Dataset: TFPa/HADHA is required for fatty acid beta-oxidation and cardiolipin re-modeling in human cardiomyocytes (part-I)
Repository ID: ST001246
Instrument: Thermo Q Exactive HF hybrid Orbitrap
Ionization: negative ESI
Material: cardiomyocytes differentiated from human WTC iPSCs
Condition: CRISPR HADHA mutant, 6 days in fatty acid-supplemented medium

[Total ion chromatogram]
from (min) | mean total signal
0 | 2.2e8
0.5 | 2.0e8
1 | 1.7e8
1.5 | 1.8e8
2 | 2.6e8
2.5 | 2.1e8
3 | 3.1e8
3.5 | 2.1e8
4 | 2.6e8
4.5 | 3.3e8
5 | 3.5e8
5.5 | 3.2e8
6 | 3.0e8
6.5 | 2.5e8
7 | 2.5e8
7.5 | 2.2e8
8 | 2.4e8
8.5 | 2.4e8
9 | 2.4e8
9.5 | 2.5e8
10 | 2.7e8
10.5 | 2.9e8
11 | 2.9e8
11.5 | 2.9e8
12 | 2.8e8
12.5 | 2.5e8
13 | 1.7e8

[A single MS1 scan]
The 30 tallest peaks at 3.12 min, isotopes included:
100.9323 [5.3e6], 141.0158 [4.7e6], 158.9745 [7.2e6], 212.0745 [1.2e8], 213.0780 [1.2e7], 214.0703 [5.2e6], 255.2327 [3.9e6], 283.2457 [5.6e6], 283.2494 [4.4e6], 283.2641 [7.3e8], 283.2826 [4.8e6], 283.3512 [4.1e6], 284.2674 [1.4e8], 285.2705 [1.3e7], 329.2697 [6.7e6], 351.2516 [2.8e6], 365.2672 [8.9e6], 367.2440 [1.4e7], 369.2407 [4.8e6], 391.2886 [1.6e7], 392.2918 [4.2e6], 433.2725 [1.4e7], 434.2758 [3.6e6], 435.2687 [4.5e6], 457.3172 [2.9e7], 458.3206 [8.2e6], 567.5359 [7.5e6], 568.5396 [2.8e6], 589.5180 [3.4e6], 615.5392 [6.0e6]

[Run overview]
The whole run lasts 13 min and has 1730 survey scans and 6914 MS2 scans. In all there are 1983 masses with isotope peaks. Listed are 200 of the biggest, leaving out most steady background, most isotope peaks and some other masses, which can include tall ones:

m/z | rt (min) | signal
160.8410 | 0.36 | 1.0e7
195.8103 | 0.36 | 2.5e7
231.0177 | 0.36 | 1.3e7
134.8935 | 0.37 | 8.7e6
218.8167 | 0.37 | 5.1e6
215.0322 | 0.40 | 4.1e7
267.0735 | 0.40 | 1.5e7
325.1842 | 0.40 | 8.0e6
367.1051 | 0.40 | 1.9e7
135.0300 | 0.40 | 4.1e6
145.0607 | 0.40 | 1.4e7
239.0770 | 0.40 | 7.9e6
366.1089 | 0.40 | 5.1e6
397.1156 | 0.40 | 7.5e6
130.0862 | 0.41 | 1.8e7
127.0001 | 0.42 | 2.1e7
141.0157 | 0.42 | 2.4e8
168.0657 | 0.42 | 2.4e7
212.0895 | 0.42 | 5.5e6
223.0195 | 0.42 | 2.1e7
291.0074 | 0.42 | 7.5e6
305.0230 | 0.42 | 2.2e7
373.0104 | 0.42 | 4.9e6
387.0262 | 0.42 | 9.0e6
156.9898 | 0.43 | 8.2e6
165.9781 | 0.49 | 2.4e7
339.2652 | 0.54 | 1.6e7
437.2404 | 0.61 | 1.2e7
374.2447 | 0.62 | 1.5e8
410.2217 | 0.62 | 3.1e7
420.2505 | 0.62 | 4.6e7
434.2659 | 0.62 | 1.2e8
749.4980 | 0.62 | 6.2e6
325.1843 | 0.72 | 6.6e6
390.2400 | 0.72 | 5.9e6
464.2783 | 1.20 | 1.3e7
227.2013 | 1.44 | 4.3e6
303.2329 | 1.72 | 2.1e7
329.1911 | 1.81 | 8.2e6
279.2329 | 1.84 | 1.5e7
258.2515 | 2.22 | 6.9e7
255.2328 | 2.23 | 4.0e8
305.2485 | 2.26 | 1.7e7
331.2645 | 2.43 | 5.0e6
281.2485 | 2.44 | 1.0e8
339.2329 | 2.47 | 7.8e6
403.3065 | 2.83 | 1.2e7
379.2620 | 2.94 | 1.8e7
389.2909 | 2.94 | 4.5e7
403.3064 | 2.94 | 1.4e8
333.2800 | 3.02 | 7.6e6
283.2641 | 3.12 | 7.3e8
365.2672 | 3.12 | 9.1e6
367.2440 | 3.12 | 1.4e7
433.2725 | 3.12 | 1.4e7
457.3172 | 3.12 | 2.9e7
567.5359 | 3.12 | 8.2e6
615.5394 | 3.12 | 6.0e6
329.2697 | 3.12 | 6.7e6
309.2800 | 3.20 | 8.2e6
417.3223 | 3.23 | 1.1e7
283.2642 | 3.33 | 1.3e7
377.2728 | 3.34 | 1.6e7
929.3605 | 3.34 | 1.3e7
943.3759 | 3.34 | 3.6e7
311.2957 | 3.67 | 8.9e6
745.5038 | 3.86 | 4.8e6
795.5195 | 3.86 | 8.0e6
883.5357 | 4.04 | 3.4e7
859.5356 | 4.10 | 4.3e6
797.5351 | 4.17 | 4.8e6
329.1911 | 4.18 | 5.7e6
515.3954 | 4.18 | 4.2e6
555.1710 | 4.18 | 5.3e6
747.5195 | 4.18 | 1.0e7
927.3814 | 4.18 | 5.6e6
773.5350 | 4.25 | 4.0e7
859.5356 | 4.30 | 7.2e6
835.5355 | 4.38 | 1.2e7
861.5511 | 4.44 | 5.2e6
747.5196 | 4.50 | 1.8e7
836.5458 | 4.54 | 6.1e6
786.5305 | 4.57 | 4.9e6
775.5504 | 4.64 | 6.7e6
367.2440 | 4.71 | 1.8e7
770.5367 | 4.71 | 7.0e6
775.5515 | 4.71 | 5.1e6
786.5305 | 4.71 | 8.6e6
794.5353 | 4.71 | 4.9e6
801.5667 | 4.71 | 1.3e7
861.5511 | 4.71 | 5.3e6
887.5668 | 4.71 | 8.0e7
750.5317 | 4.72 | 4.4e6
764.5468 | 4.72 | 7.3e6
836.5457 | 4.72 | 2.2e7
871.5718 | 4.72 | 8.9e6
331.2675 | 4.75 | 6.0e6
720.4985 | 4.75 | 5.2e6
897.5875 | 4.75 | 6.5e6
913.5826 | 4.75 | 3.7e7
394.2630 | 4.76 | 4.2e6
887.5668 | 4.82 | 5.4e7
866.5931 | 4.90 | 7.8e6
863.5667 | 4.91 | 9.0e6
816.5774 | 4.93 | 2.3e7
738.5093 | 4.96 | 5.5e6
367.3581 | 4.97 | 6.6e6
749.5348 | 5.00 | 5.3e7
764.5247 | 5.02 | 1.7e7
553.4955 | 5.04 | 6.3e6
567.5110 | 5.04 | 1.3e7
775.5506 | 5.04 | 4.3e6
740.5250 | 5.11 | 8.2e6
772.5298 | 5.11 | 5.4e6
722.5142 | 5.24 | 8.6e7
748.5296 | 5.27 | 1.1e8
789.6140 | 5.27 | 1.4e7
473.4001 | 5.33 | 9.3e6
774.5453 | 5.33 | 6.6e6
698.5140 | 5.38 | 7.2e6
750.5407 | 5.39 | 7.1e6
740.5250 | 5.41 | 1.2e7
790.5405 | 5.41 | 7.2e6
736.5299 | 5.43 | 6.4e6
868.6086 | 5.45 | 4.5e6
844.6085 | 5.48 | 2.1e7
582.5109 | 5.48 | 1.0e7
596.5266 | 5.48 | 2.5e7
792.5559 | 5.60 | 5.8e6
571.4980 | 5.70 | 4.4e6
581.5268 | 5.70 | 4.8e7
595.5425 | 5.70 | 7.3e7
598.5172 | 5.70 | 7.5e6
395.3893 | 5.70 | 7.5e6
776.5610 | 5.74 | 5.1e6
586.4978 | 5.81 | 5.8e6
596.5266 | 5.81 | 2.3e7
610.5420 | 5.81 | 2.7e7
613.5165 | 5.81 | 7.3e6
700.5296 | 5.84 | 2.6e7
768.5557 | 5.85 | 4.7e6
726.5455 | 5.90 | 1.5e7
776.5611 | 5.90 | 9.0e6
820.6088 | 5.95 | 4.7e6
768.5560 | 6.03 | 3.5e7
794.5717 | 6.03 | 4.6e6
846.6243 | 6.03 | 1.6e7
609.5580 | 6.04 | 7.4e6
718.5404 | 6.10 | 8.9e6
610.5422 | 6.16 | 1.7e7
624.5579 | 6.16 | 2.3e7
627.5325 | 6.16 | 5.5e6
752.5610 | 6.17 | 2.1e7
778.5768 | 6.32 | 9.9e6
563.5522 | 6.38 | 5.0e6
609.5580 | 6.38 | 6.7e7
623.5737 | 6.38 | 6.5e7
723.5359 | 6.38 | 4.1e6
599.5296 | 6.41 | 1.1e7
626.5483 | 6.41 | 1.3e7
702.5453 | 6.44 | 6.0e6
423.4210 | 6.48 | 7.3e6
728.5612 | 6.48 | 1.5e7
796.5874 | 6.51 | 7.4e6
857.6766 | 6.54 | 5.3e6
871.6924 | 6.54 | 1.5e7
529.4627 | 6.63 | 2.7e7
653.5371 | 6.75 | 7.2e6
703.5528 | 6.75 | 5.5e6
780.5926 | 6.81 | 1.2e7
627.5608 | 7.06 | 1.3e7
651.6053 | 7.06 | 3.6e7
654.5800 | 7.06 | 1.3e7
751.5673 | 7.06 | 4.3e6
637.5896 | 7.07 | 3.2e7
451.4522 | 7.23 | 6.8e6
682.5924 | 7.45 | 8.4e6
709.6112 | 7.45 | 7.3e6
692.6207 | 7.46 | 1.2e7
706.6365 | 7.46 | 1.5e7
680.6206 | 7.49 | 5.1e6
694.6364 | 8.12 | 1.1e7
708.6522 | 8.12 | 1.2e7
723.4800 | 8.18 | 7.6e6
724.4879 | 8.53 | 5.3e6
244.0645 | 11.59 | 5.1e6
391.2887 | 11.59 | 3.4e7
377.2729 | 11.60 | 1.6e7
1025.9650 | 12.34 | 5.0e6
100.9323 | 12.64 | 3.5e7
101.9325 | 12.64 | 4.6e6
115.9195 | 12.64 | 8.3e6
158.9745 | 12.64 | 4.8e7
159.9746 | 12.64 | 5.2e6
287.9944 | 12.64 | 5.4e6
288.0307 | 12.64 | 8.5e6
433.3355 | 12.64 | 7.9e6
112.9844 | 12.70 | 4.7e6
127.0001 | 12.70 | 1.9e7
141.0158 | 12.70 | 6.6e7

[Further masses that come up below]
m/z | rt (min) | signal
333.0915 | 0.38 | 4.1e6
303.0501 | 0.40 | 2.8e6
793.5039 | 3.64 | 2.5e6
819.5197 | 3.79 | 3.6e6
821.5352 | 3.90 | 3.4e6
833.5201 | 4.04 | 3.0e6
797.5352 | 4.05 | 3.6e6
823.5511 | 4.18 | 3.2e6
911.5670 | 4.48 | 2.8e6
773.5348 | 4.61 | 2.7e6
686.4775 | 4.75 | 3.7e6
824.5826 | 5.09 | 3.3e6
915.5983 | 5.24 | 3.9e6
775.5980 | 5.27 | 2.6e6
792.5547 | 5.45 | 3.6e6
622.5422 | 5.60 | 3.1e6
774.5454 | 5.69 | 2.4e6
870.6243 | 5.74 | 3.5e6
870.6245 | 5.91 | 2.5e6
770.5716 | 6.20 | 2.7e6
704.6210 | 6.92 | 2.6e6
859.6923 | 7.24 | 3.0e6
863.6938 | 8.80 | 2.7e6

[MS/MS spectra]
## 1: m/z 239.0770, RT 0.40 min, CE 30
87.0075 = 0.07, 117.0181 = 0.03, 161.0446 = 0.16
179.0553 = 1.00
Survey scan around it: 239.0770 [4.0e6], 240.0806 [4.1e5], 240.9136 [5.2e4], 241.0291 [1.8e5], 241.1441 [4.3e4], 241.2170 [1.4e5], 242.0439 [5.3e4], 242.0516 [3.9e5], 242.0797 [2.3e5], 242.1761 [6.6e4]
[M+CH3COO]- of C6H12O6; probably myo-Inositol, OC1C(O)C(O)C(O)C(O)C1O or a near isomer. Confidence 0.72. Class: Organooxygen compounds.
Peak assignments: 161.0446: C6H9O5- loss of C2H6O3; 179.0553: C6H11O6- loss of C2H4O2

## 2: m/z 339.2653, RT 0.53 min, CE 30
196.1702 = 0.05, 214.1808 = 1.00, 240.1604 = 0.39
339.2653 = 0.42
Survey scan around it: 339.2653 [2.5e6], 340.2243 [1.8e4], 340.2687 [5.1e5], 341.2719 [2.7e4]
[M-H]- of C19H36N2O3; probably CUDA (internal standard), O=C(O)CCCCCCCCCCCNC(=O)NC1CCCCC1 or a near isomer. Confidence 0.75.
Peak assignments: 196.1702: C12H22NO-; 214.1808: C12H24NO2-; 240.1604: C13H22NO3- loss of C6H13N; 339.2653: precursor

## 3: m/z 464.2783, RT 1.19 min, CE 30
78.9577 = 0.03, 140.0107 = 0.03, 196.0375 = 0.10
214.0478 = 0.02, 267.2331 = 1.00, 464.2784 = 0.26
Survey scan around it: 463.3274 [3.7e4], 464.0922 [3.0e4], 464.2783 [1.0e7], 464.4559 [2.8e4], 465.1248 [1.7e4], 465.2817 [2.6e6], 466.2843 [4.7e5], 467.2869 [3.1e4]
Lipid: LPE 17:1 (C22H44NO7P, [M-H]-).
Peak assignments: 196.0375: C5H11NO5P-; 267.2331: C17H31O2-; 464.2784: precursor

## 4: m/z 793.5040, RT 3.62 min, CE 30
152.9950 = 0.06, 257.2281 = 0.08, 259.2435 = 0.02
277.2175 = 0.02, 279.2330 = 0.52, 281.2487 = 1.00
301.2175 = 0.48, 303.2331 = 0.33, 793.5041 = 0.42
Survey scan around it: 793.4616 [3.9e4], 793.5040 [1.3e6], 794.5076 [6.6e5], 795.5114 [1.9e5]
Fragments are those of a phosphatidylglycerol (or its isomer BMP). Mass fits PG 38:6, C44H75O10P, as [M-H]-.
Peak assignments: 152.9950: C3H6O5P-; 257.2281: C19H29-; 279.2330: C18H31O2-; 281.2487: C18H33O2-; 301.2175: C20H29O2-; 303.2331: C20H31O2-; 793.5041: precursor

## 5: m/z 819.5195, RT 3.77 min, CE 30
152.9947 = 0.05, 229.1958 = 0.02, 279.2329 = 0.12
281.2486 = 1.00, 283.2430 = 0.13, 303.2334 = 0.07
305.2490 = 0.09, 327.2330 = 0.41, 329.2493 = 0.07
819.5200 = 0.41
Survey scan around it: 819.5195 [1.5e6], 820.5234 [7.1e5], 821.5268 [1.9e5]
phosphatidylglycerol (or its isomer BMP); PG 18:1_22:6; C46H77O10P; [M-H]-.
Peak assignments: 279.2329: C18H31O2-; 281.2486: C18H33O2-; 283.2430: C21H31-; 303.2334: C20H31O2-; 305.2490: C20H33O2-; 327.2330: C22H31O2-; 329.2493: C22H33O2-; 819.5200: precursor

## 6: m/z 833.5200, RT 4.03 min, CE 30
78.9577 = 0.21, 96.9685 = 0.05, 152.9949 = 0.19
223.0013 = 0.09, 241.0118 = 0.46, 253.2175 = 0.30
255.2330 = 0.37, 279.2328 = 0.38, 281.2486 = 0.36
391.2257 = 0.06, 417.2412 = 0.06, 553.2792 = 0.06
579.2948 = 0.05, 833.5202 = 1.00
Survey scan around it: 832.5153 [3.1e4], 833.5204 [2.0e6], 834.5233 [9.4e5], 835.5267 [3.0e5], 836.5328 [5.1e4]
phosphatidylinositol; PI 34:2; C43H79O13P; [M-H]-.
Peak assignments: 152.9949: C3H6O5P-; 223.0013: C6H8O7P-; 241.0118: C6H10O8P-; 253.2175: C16H29O2-; 255.2330: C16H31O2-; 279.2328: C18H31O2-; 281.2486: C18H33O2-; 391.2257: C19H36O6P-; 417.2412: C21H38O6P-; 553.2792: C25H46O11P-; 579.2948: C27H48O11P-; 833.5202: precursor

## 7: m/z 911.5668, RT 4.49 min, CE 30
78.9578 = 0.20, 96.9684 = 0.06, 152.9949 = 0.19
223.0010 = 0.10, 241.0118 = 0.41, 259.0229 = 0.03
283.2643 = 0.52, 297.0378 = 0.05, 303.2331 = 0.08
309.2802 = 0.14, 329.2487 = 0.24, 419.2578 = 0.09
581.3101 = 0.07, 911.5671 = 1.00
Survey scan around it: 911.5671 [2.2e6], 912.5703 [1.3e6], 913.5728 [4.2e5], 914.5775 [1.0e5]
[M-H]- of PI 18:0_22:5, C49H85O13P (rule-based lipid annotation).
Peak assignments: 152.9949: C3H6O5P-; 223.0010: C6H8O7P-; 241.0118: C6H10O8P-; 259.0229: C6H12O9P-; 283.2643: C18H35O2-; 297.0378: C9H14O9P-; 303.2331: C20H31O2-; 309.2802: C20H37O2-; 329.2487: C22H33O2-; 419.2578: C21H40O6P-; 581.3101: C27H50O11P-; 911.5671: precursor

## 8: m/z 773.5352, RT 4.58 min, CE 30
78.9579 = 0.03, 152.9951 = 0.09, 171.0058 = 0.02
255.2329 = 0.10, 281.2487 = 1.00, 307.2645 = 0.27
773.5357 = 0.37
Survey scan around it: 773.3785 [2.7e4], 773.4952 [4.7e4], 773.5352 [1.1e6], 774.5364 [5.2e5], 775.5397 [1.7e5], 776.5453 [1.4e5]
Lipid: PG 18:1_18:1 (C42H79O10P, [M-H]-).
Peak assignments: 152.9951: C3H6O5P-; 255.2329: C16H31O2-; 281.2487: C18H33O2-; 307.2645: C20H35O2-; 773.5357: precursor

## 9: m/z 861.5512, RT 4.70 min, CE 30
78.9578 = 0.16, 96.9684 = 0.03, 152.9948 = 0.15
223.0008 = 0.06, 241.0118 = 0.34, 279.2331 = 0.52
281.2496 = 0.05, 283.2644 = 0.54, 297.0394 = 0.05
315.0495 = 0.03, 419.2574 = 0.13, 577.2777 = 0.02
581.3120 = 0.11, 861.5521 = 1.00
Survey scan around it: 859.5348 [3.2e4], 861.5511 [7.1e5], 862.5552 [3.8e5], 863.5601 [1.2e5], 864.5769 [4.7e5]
Fragments are those of a phosphatidylinositol. Mass fits PI 18:0_18:2, C45H83O13P, as [M-H]-. Double-bond positions are not determined.
Peak assignments: 152.9948: C3H6O5P-; 223.0008: C6H8O7P-; 241.0118: C6H10O8P-; 279.2331: C18H31O2-; 283.2644: C18H35O2-; 315.0495: C9H16O10P-; 419.2574: C21H40O6P-; 861.5521: precursor

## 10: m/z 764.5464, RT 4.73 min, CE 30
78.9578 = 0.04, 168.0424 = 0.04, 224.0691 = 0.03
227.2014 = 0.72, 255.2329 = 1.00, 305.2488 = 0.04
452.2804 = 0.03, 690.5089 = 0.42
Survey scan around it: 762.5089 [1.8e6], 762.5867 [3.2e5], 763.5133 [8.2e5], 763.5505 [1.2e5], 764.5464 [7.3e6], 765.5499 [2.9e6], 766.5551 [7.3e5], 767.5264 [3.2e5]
PC 14:0_16:0, C38H76NO8P, [M+CH3COO]-; phosphatidylcholine by its class-specific fragments. The spectrum gives chain length, not branching or attachment site.
Peak assignments: 168.0424: C4H11NO4P-; 227.2014: C14H27O2-; 255.2329: C16H31O2-; 690.5089: C37H73NO8P- loss of C3H6O2

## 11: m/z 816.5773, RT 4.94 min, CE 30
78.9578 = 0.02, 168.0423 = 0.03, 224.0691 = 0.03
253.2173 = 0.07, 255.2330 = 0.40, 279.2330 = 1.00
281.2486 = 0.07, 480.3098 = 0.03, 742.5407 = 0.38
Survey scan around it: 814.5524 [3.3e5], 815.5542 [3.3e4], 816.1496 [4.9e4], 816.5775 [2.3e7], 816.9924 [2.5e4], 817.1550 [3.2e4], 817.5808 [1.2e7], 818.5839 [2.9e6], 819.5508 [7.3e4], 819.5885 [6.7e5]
Level 3: PC 16:0_18:2 | C42H80NO8P | [M+CH3COO]-.
Peak assignments: 253.2173: C16H29O2-; 255.2330: C16H31O2-; 279.2330: C18H31O2-; 281.2486: C18H33O2-; 742.5407: C41H77NO8P- loss of C3H6O2

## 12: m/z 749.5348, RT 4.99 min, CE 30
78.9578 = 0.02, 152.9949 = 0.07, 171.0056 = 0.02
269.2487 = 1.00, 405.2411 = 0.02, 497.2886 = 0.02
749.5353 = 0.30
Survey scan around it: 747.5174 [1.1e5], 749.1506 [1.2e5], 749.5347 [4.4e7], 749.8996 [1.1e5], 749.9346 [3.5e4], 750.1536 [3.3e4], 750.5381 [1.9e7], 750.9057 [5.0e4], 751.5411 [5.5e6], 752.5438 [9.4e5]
Lipid: PG 17:0_17:0 (C40H79O10P, [M-H]-).
Peak assignments: 152.9949: C3H6O5P-; 269.2487: C17H33O2-; 749.5353: precursor

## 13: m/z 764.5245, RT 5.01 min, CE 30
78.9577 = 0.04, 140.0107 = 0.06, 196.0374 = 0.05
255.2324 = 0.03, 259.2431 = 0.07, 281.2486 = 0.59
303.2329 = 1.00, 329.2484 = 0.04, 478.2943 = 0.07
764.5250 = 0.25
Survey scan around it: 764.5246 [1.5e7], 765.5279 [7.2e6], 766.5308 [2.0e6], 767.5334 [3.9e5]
PE 18:1_20:4, C43H76NO8P, [M-H]-; phosphatidylethanolamine by its class-specific fragments.
Peak assignments: 196.0374: C5H11NO5P-; 259.2431: C19H31-; 281.2486: C18H33O2-; 303.2329: C20H31O2-; 478.2943: C23H45NO7P-; 764.5250: precursor

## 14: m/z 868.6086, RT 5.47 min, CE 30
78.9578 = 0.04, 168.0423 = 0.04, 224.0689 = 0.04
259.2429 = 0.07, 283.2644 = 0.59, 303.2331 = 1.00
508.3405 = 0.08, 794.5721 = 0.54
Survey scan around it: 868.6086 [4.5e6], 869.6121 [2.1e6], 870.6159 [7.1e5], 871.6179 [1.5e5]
Lipid: PC 18:0_20:4 (C46H84NO8P, [M+CH3COO]-).
Peak assignments: 168.0423: C4H11NO4P-; 259.2429: C19H31-; 283.2644: C18H35O2-; 303.2331: C20H31O2-; 508.3405: C25H51NO7P-; 794.5721: C45H81NO8P- loss of C3H6O2

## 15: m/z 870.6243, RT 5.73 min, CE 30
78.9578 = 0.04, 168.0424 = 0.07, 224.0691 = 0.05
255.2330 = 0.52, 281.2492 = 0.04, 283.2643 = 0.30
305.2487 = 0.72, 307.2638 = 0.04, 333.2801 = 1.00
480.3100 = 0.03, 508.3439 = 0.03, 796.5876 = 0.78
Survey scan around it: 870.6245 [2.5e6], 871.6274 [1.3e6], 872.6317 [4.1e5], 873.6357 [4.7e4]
[M+CH3COO]- of PC 38:3, C46H86NO8P (rule-based lipid annotation).
Peak assignments: 168.0424: C4H11NO4P-; 224.0691: C7H15NO5P-; 255.2330: C16H31O2-; 283.2643: C18H35O2-; 305.2487: C20H33O2-; 333.2801: C22H37O2-; 796.5876: C45H83NO8P- loss of C3H6O2

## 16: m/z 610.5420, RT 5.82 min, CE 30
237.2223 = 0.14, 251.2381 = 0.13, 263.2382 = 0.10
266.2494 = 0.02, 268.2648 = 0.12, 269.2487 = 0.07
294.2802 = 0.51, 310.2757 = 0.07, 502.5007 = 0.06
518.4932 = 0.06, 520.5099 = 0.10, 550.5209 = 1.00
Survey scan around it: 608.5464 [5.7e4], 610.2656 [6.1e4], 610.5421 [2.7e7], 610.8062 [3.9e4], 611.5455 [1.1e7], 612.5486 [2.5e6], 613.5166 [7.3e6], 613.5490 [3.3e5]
Cer 35:1;O2, C35H69NO3, [M+CH3COO]- (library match). Belongs to ceramide.
Peak assignments: 237.2223: C16H29O-; 251.2381: C17H31O-; 263.2382: C18H31O-; 268.2648: C17H34NO-; 269.2487: C17H33O2-; 294.2802: C19H36NO-; 518.4932: C34H64NO2- loss of C3H8O3; 550.5209: C35H68NO3- loss of C2H4O2

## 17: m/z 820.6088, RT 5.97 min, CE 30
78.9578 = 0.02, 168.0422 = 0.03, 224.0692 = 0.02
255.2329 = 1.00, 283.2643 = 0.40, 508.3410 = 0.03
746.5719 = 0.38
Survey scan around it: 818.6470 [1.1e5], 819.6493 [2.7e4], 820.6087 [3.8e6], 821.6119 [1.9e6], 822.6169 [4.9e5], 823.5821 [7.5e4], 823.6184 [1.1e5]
[M+CH3COO]- of PC 16:0_18:0, C42H84NO8P (rule-based lipid annotation).
Peak assignments: 255.2329: C16H31O2-; 283.2643: C18H35O2-; 746.5719: C41H81NO8P- loss of C3H6O2

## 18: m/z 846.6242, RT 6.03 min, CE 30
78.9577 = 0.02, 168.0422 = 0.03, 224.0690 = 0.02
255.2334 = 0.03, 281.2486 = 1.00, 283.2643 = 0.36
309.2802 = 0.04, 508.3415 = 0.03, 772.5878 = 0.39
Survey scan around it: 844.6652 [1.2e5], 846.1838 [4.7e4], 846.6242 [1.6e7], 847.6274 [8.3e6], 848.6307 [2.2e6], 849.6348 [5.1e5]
Fragments are those of a phosphatidylcholine. Mass fits PC 18:0_18:1, C44H86NO8P, as [M+CH3COO]-.
Peak assignments: 281.2486: C18H33O2-; 283.2643: C18H35O2-; 772.5878: C43H83NO8P- loss of C3H6O2

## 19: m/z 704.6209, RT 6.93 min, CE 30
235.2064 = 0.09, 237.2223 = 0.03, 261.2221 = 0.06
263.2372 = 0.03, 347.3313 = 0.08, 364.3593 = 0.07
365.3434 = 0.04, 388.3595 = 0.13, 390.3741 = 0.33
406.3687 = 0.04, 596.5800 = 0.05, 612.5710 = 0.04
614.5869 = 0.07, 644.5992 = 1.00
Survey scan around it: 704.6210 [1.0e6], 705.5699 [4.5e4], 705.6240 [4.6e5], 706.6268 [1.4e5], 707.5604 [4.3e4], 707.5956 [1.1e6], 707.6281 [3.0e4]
A weak lead: Cer 42:3;O2, C42H79NO3, [M+CH3COO]-. Confidence 0.61.
Peak assignments: 235.2064: C16H27O-; 261.2221: C18H29O-; 347.3313: C24H43O-; 364.3593: C24H46NO-; 388.3595: C26H46NO-; 390.3741: C26H48NO-; 406.3687: C26H48NO2-; 612.5710: C41H74NO2- loss of C3H8O3; 614.5869: C41H76NO2- loss of C3H6O3; 644.5992: C42H78NO3- loss of C2H4O2

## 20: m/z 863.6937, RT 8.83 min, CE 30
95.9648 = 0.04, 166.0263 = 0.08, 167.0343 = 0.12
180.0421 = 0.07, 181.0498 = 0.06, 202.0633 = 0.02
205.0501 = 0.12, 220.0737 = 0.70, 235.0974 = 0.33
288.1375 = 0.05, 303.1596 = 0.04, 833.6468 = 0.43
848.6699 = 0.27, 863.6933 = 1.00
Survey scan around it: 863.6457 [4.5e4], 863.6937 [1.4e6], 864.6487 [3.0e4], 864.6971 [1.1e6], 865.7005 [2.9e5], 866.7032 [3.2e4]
[M-H]- of C59H92O4; best candidate, uncertain: Ubiquinol, COc1c(O)c(C)c(CC=C(C)CCC=C(C)CCC=C(C)CCC=C(C)CCC=C(C)CCC=C(C)CCC=C(C)CCC=C(C)CCC=C(C)CCC=C(C)C)c(O)c1OC. Confidence 0.59. Class: Prenol lipids.
Chance of each structure for C59H92O4 [M-H]-: Ubiquinol, COc1c(O)c(C)c(CC=C(C)CCC=C(C)CCC=C(C)CCC=C(C)CCC=C(C)CCC=C(C)CCC=C(C)CCC=C(C)CCC=C(C)CCC=C(C)C)c(O)c1OC, p=59%; COc1c(O)c(C)c2c(c1OC)OC(C)(CCC=C(C)CCC=C(C)CCC=C(C)CCC=C(C)CCC=C(C)CCC=C(C)CCC=C(C)CCC=C(C)CCC=C(C)C)CC2, p=12%; other, p=29%
Peak assignments: 166.0263: C8H6O4-•; 167.0343: C8H7O4-; 181.0498: C9H9O4-; 205.0501: C11H9O4-; 220.0737: C12H12O4-•; 235.0974: C13H15O4-; 303.1596: C18H23O4-; 833.6468: C57H85O4- loss of C2H6; 848.6699: C58H88O4-•; 863.6933: precursor

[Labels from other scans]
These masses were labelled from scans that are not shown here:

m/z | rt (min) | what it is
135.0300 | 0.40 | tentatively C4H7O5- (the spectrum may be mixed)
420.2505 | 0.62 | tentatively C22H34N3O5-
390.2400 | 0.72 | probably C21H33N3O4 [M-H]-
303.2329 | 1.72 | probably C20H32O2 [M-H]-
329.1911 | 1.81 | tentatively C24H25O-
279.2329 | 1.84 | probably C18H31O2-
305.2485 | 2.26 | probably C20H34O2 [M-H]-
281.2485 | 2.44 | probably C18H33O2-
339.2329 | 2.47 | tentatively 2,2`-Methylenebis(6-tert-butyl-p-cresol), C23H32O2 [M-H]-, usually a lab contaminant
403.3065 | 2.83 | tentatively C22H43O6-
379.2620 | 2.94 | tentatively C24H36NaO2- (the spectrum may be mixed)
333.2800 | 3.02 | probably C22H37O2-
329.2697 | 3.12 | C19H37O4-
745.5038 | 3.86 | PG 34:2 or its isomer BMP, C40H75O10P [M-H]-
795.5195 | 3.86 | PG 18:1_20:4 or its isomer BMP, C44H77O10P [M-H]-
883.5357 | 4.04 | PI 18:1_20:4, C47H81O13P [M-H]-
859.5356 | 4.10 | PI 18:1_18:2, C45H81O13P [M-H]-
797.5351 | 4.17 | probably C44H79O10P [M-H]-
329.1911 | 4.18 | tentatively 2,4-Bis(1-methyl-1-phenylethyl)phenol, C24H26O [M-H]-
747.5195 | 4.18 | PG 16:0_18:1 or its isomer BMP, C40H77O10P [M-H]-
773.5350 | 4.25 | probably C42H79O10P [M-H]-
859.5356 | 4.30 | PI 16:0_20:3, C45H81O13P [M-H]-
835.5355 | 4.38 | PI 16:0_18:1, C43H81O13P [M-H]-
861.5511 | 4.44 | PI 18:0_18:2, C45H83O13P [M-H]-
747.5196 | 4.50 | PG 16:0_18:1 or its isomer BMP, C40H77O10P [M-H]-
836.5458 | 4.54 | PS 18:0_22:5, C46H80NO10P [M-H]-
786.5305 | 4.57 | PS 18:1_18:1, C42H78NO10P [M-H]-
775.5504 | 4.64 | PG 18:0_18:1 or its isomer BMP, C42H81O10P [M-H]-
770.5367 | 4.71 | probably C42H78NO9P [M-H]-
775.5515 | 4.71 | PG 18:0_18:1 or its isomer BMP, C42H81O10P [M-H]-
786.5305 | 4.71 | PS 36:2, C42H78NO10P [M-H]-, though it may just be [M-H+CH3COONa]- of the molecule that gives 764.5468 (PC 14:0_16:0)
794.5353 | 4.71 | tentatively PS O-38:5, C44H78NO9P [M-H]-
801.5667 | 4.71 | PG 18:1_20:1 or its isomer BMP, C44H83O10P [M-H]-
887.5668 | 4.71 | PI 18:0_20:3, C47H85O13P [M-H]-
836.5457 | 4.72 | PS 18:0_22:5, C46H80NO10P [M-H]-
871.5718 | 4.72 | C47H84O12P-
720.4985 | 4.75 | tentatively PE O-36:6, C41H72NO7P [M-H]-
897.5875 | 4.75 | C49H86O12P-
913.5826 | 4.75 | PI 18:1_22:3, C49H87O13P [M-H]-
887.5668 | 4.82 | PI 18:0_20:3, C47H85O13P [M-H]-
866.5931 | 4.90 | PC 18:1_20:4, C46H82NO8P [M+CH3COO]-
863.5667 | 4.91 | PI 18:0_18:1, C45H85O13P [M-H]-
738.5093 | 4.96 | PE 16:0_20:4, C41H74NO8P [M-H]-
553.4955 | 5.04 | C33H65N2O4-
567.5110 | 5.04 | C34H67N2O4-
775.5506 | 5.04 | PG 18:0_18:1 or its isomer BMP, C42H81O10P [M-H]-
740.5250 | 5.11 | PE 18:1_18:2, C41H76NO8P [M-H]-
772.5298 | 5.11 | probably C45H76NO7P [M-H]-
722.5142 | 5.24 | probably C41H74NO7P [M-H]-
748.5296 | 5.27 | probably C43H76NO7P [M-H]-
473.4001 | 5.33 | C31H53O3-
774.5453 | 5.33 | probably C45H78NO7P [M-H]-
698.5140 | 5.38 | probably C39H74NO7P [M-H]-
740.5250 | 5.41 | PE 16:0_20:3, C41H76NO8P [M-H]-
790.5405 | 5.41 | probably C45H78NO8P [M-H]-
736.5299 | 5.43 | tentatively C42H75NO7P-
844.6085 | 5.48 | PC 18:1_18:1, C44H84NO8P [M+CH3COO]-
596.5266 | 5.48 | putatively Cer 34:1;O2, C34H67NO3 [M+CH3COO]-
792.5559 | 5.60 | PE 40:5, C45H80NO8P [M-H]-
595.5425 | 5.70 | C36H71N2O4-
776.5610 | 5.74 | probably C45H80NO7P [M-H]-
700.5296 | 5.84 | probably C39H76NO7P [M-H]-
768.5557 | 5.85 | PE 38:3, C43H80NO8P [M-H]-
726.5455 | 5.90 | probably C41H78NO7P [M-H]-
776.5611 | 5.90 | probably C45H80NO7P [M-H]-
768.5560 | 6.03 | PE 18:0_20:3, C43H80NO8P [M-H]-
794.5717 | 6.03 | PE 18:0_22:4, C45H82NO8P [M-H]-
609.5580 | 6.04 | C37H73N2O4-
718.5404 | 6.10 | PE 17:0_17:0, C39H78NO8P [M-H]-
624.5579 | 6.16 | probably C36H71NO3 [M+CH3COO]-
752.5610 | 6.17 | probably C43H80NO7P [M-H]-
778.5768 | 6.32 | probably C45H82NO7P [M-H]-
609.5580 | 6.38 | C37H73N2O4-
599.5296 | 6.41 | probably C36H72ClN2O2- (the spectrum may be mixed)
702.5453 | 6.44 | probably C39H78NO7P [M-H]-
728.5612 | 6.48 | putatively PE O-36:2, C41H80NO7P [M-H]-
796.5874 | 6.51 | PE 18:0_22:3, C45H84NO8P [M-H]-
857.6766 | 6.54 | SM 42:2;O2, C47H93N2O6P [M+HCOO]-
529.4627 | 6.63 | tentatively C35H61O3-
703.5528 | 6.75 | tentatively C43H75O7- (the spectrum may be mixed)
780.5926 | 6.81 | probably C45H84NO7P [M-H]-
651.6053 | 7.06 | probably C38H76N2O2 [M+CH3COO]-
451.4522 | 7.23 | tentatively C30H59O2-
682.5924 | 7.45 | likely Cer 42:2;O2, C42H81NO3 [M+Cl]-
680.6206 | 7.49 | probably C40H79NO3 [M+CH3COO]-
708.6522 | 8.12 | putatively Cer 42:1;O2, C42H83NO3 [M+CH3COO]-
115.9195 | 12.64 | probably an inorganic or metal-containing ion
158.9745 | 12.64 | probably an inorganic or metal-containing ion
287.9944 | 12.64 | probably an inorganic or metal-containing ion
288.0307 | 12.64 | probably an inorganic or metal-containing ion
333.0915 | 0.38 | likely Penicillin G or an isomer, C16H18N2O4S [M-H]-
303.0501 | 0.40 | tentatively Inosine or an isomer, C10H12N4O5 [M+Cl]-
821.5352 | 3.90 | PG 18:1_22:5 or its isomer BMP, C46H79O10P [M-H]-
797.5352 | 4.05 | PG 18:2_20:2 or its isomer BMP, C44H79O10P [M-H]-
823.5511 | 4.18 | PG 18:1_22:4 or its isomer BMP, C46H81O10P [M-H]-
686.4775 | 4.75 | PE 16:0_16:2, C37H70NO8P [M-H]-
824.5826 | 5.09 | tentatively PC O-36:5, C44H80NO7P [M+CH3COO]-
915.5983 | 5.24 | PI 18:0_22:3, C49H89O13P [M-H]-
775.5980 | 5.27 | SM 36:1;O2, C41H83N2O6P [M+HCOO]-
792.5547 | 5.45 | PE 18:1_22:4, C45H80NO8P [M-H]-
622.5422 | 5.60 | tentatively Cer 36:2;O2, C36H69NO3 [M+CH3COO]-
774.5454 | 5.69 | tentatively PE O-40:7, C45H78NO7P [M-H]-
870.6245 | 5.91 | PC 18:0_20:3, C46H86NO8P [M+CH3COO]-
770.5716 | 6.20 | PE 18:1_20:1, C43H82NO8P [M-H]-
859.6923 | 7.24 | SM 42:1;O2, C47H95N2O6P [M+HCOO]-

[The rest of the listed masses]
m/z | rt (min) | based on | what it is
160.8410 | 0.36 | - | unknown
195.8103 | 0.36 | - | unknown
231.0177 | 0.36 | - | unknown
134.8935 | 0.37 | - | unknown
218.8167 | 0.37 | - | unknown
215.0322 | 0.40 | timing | probably [M+Cl]- of the molecule that gives 239.0770 (likely myo-Inositol or an isomer)
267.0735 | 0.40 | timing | probably [M-H]- of the molecule that gives 303.0501 (tentatively Inosine or an isomer)
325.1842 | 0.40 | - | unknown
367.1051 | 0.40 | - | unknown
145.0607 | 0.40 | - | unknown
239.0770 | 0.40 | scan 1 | likely myo-Inositol or an isomer, C6H12O6 [M+CH3COO]-
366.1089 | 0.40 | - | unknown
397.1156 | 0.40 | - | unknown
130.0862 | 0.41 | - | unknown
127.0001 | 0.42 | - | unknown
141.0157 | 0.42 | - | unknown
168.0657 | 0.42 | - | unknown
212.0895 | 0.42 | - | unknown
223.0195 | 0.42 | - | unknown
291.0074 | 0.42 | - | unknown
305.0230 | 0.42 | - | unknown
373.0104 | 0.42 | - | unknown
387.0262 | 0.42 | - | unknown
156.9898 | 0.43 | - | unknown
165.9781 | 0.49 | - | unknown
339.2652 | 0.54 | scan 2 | likely CUDA (internal standard) or an isomer, C19H36N2O3 [M-H]-, often an added standard
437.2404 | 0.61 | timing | probably [M+NO3]- of the molecule that gives 420.2505 (tentatively C21H33N3O3)
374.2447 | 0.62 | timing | probably [M-H]- of the molecule that gives 420.2505 (tentatively C21H33N3O3)
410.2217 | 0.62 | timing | probably [M+Cl]- of the molecule that gives 420.2505 (tentatively C21H33N3O3)
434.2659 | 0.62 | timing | probably [M+CH3COO]- of the molecule that gives 420.2505 (tentatively C21H33N3O3)
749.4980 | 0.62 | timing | probably [2M-H]- of the molecule that gives 420.2505 (tentatively C21H33N3O3)
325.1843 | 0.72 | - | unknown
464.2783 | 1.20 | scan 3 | LPE 17:1, C22H44NO7P [M-H]-
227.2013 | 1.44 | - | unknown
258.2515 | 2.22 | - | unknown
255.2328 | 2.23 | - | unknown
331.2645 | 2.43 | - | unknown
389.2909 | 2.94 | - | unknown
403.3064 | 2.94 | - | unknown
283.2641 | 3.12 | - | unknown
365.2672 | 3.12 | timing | probably [M-H+CH3COONa]- of the molecule that gives 329.2697 (C18H36O2)
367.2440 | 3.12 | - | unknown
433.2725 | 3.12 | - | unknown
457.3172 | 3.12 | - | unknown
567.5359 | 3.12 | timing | probably [2M-H]- of the molecule that gives 329.2697 (C18H36O2)
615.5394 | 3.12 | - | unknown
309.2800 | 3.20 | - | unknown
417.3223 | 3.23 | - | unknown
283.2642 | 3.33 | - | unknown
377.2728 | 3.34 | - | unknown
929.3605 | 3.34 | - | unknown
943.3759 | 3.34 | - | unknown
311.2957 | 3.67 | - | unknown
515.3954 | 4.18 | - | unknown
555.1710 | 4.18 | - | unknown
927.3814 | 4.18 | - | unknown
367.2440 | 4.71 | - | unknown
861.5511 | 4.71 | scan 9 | PI 18:0_18:2, C45H83O13P [M-H]-
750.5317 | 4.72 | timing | probably [M+HCOO]- of the molecule that gives 764.5468 (PC 14:0_16:0)
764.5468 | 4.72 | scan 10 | PC 14:0_16:0, C38H76NO8P [M+CH3COO]-
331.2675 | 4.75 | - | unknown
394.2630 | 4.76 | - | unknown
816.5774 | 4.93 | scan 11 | PC 16:0_18:2, C42H80NO8P [M+CH3COO]-
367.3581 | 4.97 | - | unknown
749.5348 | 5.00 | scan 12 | PG 17:0_17:0 or its isomer BMP, C40H79O10P [M-H]-
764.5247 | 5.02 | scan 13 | PE 18:1_20:4, C43H76NO8P [M-H]-
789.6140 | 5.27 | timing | probably [M+CH3COO]- of the molecule that gives 775.5980 (SM 36:1;O2)
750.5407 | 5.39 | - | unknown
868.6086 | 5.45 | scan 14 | PC 18:0_20:4, C46H84NO8P [M+CH3COO]-
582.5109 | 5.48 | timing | probably [M+HCOO]- of the molecule that gives 596.5266 (putatively Cer 34:1;O2)
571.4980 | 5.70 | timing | probably [M+Cl]- of the molecule that gives 595.5425 (C34H68N2O2)
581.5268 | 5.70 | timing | probably [M+HCOO]- of the molecule that gives 595.5425 (C34H68N2O2)
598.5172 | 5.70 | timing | probably [M+NO3]- of the molecule that gives 595.5425 (C34H68N2O2)
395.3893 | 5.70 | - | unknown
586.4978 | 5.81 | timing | probably [M+Cl]- of the molecule that gives 610.5420 (putatively Cer 35:1;O2)
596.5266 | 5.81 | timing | probably [M+HCOO]- of the molecule that gives 610.5420 (putatively Cer 35:1;O2)
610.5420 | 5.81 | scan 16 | putatively Cer 35:1;O2, C35H69NO3 [M+CH3COO]-
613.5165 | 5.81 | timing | probably [M+NO3]- of the molecule that gives 610.5420 (putatively Cer 35:1;O2)
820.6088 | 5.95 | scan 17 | PC 16:0_18:0, C42H84NO8P [M+CH3COO]-
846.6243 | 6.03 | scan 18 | PC 18:0_18:1, C44H86NO8P [M+CH3COO]-
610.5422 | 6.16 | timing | probably [M+HCOO]- of the molecule that gives 624.5579 (C36H71NO3)
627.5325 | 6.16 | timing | probably [M+NO3]- of the molecule that gives 624.5579 (C36H71NO3)
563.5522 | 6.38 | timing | probably [M-H]- of the molecule that gives 609.5580 (C36H72N2O2)
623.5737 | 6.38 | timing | probably [M+CH3COO]- of the molecule that gives 609.5580 (C36H72N2O2)
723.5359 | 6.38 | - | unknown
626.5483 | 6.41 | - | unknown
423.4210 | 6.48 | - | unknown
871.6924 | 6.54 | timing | probably [M+CH3COO]- of the molecule that gives 857.6766 (SM 42:2;O2)
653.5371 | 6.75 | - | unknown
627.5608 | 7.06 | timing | probably [M+Cl]- of the molecule that gives 651.6053 (C38H76N2O2)
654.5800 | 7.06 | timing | probably [M+NO3]- of the molecule that gives 651.6053 (C38H76N2O2)
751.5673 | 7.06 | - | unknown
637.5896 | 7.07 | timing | probably [M+HCOO]- of the molecule that gives 651.6053 (C38H76N2O2)
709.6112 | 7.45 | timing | probably [M+NO3]- of the molecule that gives 682.5924 (likely Cer 42:2;O2)
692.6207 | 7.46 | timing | probably [M+HCOO]- of the molecule that gives 682.5924 (likely Cer 42:2;O2)
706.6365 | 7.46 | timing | probably [M+CH3COO]- of the molecule that gives 682.5924 (likely Cer 42:2;O2)
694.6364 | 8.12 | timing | probably [M+HCOO]- of the molecule that gives 708.6522 (putatively Cer 42:1;O2)
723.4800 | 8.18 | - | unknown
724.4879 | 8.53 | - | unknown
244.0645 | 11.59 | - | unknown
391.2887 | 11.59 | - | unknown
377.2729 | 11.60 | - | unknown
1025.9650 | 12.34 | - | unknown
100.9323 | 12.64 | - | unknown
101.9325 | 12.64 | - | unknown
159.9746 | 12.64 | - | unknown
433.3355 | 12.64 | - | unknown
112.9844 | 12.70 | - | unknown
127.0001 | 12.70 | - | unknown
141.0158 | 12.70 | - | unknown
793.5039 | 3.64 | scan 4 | PG 38:6 or its isomer BMP, C44H75O10P [M-H]-
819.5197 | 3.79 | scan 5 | PG 18:1_22:6 or its isomer BMP, C46H77O10P [M-H]-
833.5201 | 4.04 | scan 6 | PI 34:2, C43H79O13P [M-H]-
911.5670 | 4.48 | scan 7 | PI 18:0_22:5, C49H85O13P [M-H]-
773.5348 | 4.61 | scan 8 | PG 18:1_18:1 or its isomer BMP, C42H79O10P [M-H]-
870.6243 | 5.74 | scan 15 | PC 38:3, C46H86NO8P [M+CH3COO]-
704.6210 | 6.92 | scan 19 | tentatively Cer 42:3;O2, C42H79NO3 [M+CH3COO]-
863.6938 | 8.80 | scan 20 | tentatively Ubiquinol, C59H92O4 [M-H]-

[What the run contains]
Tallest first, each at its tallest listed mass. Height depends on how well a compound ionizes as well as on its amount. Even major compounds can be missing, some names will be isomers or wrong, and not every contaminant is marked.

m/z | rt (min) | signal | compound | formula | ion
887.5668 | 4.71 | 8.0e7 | PI 18:0_20:3 | C47H85O13P | [M-H]-
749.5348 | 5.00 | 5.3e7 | PG 17:0_17:0 or its isomer BMP | C40H79O10P | [M-H]-
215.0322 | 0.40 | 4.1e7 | likely myo-Inositol or an isomer | C6H12O6 | probably [M+Cl]-
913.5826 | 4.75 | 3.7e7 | PI 18:1_22:3 | C49H87O13P | [M-H]-
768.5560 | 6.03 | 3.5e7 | PE 18:0_20:3 | C43H80NO8P | [M-H]-
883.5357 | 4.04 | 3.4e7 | PI 18:1_20:4 | C47H81O13P | [M-H]-
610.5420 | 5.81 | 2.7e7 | putatively Cer 35:1;O2 | C35H69NO3 | [M+CH3COO]-
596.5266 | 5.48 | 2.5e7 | putatively Cer 34:1;O2 | C34H67NO3 | [M+CH3COO]-
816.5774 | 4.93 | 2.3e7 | PC 16:0_18:2 | C42H80NO8P | [M+CH3COO]-
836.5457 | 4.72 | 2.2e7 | PS 18:0_22:5 | C46H80NO10P | [M-H]-
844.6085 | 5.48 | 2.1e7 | PC 18:1_18:1 | C44H84NO8P | [M+CH3COO]-
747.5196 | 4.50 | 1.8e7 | PG 16:0_18:1 or its isomer BMP | C40H77O10P | [M-H]-
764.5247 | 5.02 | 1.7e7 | PE 18:1_20:4 | C43H76NO8P | [M-H]-
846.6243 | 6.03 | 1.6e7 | PC 18:0_18:1 | C44H86NO8P | [M+CH3COO]-
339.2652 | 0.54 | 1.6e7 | likely CUDA (internal standard) or an isomer, often an added standard | C19H36N2O3 | [M-H]-
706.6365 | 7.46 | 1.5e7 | likely Cer 42:2;O2 | C42H81NO3 | probably [M+CH3COO]-
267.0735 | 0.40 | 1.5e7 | tentatively Inosine or an isomer | C10H12N4O5 | probably [M-H]-
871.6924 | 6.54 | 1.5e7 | SM 42:2;O2 | C47H93N2O6P | probably [M+CH3COO]-
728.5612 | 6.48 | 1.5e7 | putatively PE O-36:2 | C41H80NO7P | [M-H]-
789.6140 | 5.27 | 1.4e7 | SM 36:1;O2 | C41H83N2O6P | probably [M+CH3COO]-
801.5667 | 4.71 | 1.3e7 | PG 18:1_20:1 or its isomer BMP | C44H83O10P | [M-H]-
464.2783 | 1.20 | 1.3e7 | LPE 17:1 | C22H44NO7P | [M-H]-
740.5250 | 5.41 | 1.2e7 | PE 16:0_20:3 | C41H76NO8P | [M-H]-
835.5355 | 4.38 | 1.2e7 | PI 16:0_18:1 | C43H81O13P | [M-H]-
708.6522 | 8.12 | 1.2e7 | putatively Cer 42:1;O2 | C42H83NO3 | [M+CH3COO]-
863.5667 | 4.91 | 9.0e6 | PI 18:0_18:1 | C45H85O13P | [M-H]-
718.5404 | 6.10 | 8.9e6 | PE 17:0_17:0 | C39H78NO8P | [M-H]-
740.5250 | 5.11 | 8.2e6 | PE 18:1_18:2 | C41H76NO8P | [M-H]-
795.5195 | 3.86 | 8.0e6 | PG 18:1_20:4 or its isomer BMP | C44H77O10P | [M-H]-
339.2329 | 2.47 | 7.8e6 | tentatively 2,2`-Methylenebis(6-tert-butyl-p-cresol), usually a lab contaminant | C23H32O2 | [M-H]-
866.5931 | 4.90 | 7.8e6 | PC 18:1_20:4 | C46H82NO8P | [M+CH3COO]-
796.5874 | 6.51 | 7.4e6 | PE 18:0_22:3 | C45H84NO8P | [M-H]-
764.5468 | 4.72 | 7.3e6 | PC 14:0_16:0 | C38H76NO8P | [M+CH3COO]-
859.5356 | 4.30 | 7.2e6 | PI 16:0_20:3 | C45H81O13P | [M-H]-
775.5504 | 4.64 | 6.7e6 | PG 18:0_18:1 or its isomer BMP | C42H81O10P | [M-H]-
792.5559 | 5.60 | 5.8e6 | PE 40:5 | C45H80NO8P | [M-H]-
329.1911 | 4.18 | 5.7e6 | tentatively 2,4-Bis(1-methyl-1-phenylethyl)phenol | C24H26O | [M-H]-
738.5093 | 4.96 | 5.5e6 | PE 16:0_20:4 | C41H74NO8P | [M-H]-
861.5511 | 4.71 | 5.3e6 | PI 18:0_18:2 | C45H83O13P | [M-H]-
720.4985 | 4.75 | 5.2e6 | tentatively PE O-36:6 | C41H72NO7P | [M-H]-
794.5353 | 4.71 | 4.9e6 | tentatively PS O-38:5 | C44H78NO9P | [M-H]-
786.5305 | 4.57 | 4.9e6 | PS 18:1_18:1 | C42H78NO10P | [M-H]-
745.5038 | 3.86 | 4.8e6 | PG 34:2 or its isomer BMP | C40H75O10P | [M-H]-
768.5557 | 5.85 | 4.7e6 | PE 38:3 | C43H80NO8P | [M-H]-
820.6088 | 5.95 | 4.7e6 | PC 16:0_18:0 | C42H84NO8P | [M+CH3COO]-
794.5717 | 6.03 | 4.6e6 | PE 18:0_22:4 | C45H82NO8P | [M-H]-
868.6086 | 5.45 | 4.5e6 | PC 18:0_20:4 | C46H84NO8P | [M+CH3COO]-
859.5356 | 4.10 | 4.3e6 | PI 18:1_18:2 | C45H81O13P | [M-H]-
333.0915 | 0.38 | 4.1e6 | likely Penicillin G or an isomer | C16H18N2O4S | [M-H]-
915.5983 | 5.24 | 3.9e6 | PI 18:0_22:3 | C49H89O13P | [M-H]-
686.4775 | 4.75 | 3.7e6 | PE 16:0_16:2 | C37H70NO8P | [M-H]-
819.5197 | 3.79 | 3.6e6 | PG 18:1_22:6 or its isomer BMP | C46H77O10P | [M-H]-
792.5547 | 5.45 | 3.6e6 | PE 18:1_22:4 | C45H80NO8P | [M-H]-
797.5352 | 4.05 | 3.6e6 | PG 18:2_20:2 or its isomer BMP | C44H79O10P | [M-H]-
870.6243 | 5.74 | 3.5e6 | PC 38:3 | C46H86NO8P | [M+CH3COO]-
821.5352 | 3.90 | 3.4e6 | PG 18:1_22:5 or its isomer BMP | C46H79O10P | [M-H]-
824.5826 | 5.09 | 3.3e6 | tentatively PC O-36:5 | C44H80NO7P | [M+CH3COO]-
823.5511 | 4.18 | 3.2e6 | PG 18:1_22:4 or its isomer BMP | C46H81O10P | [M-H]-
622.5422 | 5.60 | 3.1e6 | tentatively Cer 36:2;O2 | C36H69NO3 | [M+CH3COO]-
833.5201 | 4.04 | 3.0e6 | PI 34:2 | C43H79O13P | [M-H]-
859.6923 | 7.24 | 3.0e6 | SM 42:1;O2 | C47H95N2O6P | [M+HCOO]-
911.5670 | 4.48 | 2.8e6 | PI 18:0_22:5 | C49H85O13P | [M-H]-
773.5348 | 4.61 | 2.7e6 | PG 18:1_18:1 or its isomer BMP | C42H79O10P | [M-H]-
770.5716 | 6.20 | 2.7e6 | PE 18:1_20:1 | C43H82NO8P | [M-H]-
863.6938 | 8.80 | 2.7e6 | tentatively Ubiquinol | C59H92O4 | [M-H]-
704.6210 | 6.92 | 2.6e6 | tentatively Cer 42:3;O2 | C42H79NO3 | [M+CH3COO]-
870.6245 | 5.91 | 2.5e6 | PC 18:0_20:3 | C46H86NO8P | [M+CH3COO]-
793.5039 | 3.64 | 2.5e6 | PG 38:6 or its isomer BMP | C44H75O10P | [M-H]-
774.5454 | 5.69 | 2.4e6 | tentatively PE O-40:7 | C45H78NO7P | [M-H]-